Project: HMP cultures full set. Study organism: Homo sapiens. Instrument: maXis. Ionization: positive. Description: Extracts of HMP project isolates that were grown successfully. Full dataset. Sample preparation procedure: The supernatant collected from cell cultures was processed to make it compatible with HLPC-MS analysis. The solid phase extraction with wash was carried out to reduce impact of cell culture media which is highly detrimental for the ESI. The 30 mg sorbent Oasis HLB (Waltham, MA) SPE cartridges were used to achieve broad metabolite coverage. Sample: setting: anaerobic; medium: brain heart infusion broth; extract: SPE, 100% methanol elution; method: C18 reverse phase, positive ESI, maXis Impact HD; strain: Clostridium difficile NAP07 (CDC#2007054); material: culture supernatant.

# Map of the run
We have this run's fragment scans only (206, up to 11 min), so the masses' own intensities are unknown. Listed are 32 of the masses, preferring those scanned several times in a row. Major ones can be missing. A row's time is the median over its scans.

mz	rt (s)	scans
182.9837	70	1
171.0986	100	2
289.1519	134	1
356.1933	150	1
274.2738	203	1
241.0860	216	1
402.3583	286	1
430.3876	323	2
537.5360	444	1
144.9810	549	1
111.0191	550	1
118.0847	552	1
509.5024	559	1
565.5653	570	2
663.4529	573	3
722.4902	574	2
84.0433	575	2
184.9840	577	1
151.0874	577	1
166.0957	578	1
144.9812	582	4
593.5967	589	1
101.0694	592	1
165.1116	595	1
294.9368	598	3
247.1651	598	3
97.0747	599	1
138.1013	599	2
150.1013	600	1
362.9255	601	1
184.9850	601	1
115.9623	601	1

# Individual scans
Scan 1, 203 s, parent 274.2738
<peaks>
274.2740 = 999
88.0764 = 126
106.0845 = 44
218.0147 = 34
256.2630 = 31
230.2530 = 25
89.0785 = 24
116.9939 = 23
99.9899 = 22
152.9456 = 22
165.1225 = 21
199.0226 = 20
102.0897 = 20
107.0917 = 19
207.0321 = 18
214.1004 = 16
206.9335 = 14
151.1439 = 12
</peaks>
Tentatively Lauryldiethanolamine, CCCCCCCCCCCCN(CCO)CCO or a related isomer (C16H35NO2, [M+H]+).

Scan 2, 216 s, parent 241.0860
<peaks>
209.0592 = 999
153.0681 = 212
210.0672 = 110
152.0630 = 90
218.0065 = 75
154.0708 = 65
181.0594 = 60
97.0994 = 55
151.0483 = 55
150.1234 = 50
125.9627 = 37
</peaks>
C15H13O3+; most likely C15H12O3 as [M+H]+. No structure assigned. A better scan would help confirm this. Estimated probability 0.91.
Chance of each structure for C15H12O3 [M+H]+: 0.28 Methyl 2-benzoylbenzoate, COC(=O)c1ccccc1C(=O)c1ccccc1; 0.72 none of these
Fragment ions: 209.0592 C14H9O2+ (CH4O lost); 210.0672 C14H10O2+•

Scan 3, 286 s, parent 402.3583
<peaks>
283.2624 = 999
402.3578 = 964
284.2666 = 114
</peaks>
Likely 2-hexadecanoyloxyethyl-bis(2-hydroxyethyl)-methylazanium, CCCCCCCCCCCCCCCC(=O)OCC[N+](C)(CCO)CCO or a close isomer (C23H48NO4, [M]+). Estimated probability 0.70.
Fragment ions: 283.2624 C18H35O2+ (C5H13NO2 lost); 402.3578 C23H48NO4+ precursor

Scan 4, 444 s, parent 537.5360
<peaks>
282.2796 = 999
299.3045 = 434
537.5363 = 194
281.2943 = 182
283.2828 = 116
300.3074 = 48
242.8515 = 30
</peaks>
Tentatively N-[2-(hexadecanoylamino)ethyl]hexadecanamide, CCCCCCCCCCCCCCCC(=O)NCCNC(=O)CCCCCCCCCCCCCCC or a related isomer (C34H68N2O2, [M+H]+). Estimated probability 0.67. Class: Fatty Acyls.
Fragment ions: 281.2943 C18H37N2+; 282.2796 C18H36NO+; 299.3045 C18H39N2O+; 537.5363 C34H69N2O2+ precursor

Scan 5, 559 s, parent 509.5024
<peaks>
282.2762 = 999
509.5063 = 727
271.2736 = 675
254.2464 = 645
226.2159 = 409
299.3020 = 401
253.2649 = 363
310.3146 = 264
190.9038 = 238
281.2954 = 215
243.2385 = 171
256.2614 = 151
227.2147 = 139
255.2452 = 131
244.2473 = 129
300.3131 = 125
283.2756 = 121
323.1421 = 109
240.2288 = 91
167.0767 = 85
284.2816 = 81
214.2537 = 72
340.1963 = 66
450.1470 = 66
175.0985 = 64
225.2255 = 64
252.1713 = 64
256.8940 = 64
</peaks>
C32H65N2O2+; most likely C32H64N2O2 as [M+H]+. No structure assigned. Estimated probability 0.90. Class: Fatty Acyls.
Chance of each structure for C32H64N2O2 [M+H]+: 0.50 N-[2-(tetradecanoylamino)ethyl]hexadecanamide, CCCCCCCCCCCCCCCC(=O)NCCNC(=O)CCCCCCCCCCCCC; 0.50 none of these
Fragment ions: 214.2537 C14H32N+; 226.2159 C14H28NO+; 253.2649 C16H33N2+; 254.2464 C16H32NO+; 256.2614 C16H34NO+; 271.2736 C16H35N2O+; 281.2954 C18H37N2+; 282.2762 C18H36NO+; 283.2756 C17H35N2O+; 509.5063 C32H65N2O2+ precursor

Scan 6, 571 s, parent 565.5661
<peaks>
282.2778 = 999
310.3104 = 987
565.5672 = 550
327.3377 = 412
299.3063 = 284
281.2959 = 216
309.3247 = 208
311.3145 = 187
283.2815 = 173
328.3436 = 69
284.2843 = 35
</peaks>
Likely N-[2-(hexadecanoylamino)ethyl]octadecanamide, CCCCCCCCCCCCCCCCCC(=O)NCCNC(=O)CCCCCCCCCCCCCCC or a close isomer (C36H72N2O2, [M+H]+). Estimated probability 0.72.
Fragment ions: 281.2959 C18H37N2+; 282.2778 C18H36NO+; 299.3063 C18H39N2O+; 309.3247 C20H41N2+; 310.3104 C20H40NO+; 327.3377 C20H43N2O+; 565.5672 C36H73N2O2+ precursor

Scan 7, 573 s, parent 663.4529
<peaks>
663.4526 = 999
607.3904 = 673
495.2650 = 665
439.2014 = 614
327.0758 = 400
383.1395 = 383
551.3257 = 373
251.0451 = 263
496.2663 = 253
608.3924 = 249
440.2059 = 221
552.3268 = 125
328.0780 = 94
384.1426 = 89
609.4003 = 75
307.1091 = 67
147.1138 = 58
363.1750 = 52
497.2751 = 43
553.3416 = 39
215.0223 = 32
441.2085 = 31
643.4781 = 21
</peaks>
[M+H]+, C42H63O4P, CC(C)(C)c1ccc(OP(=O)(Oc2ccc(C(C)(C)C)cc2C(C)(C)C)Oc2ccc(C(C)(C)C)cc2C(C)(C)C)c(C(C)(C)C)c1, Tris(2,4-di-tert-butylphenyl)phosphate [level 2].
Fragment ions: 327.0758 C18H16O4P+; 383.1395 C22H24O4P+; 439.2014 C26H32O4P+; 495.2650 C30H40O4P+ (C12H24 lost); 551.3257 C34H48O4P+ (C8H16 lost); 607.3904 C38H56O4P+ (C4H8 lost); 609.4003 C38H58O4P+ (C4H6 lost); 663.4526 C42H64O4P+ precursor

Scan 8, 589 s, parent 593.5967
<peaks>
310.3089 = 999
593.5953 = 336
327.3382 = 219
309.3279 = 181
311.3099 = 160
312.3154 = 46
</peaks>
Likely CCCCCCCCCCCCCCCCCC(=O)NCCNC(=O)CCCCCCCCCCCCCCCCC or a close isomer (C38H76N2O2, [M+H]+). Estimated probability 0.73. Class: Fatty Acyls.
Fragment ions: 309.3279 C20H41N2+; 310.3089 C20H40NO+; 327.3382 C20H43N2O+; 593.5953 C38H77N2O2+ precursor

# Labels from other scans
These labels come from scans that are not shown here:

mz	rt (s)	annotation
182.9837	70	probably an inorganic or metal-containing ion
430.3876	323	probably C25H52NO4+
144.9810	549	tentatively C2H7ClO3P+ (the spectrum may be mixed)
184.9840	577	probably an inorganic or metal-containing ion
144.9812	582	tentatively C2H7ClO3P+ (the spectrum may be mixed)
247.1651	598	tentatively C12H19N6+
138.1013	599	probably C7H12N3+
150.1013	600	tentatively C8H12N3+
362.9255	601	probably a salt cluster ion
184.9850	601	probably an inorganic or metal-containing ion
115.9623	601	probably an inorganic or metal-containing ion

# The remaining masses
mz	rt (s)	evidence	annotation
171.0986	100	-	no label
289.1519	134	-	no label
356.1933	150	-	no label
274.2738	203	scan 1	tentatively Lauryldiethanolamine or an isomer, C16H35NO2 [M+H]+, usually a lab contaminant
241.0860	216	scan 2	probably C15H12O3 [M+H]+
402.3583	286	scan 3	likely 2-hexadecanoyloxyethyl-bis(2-hydroxyethyl)-methylazanium or an isomer, C23H48NO4 [M]+, usually a lab contaminant
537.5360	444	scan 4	tentatively N-[2-(hexadecanoylamino)ethyl]hexadecanamide or an isomer, C34H68N2O2 [M+H]+, usually a lab contaminant
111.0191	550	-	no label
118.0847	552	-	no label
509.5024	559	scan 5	probably C32H64N2O2 [M+H]+
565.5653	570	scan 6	likely N-[2-(hexadecanoylamino)ethyl]octadecanamide or an isomer, C36H72N2O2 [M+H]+, usually a lab contaminant
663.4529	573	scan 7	putatively Tris(2,4-di-tert-butylphenyl)phosphate, C42H63O4P [M+H]+, usually a lab contaminant
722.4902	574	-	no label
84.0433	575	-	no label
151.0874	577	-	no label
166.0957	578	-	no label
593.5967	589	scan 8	likely CCCCCCCCCCCCCCCCCC(=O)NCCNC(=O)CCCCCCCCCCCCCCCCC or an isomer, C38H76N2O2 [M+H]+, usually a lab contaminant
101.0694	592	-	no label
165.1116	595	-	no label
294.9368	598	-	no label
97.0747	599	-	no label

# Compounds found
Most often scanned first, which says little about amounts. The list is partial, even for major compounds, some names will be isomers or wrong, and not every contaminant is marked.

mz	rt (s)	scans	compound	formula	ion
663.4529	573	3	putatively Tris(2,4-di-tert-butylphenyl)phosphate, usually a lab contaminant	C42H63O4P	[M+H]+
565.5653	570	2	likely N-[2-(hexadecanoylamino)ethyl]octadecanamide or an isomer, usually a lab contaminant	C36H72N2O2	[M+H]+
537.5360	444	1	tentatively N-[2-(hexadecanoylamino)ethyl]hexadecanamide or an isomer, usually a lab contaminant	C34H68N2O2	[M+H]+
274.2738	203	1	tentatively Lauryldiethanolamine or an isomer, usually a lab contaminant	C16H35NO2	[M+H]+
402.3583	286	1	likely 2-hexadecanoyloxyethyl-bis(2-hydroxyethyl)-methylazanium or an isomer, usually a lab contaminant	C23H48NO4	[M]+
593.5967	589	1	likely CCCCCCCCCCCCCCCCCC(=O)NCCNC(=O)CCCCCCCCCCCCCCCCC or an isomer, usually a lab contaminant	C38H76N2O2	[M+H]+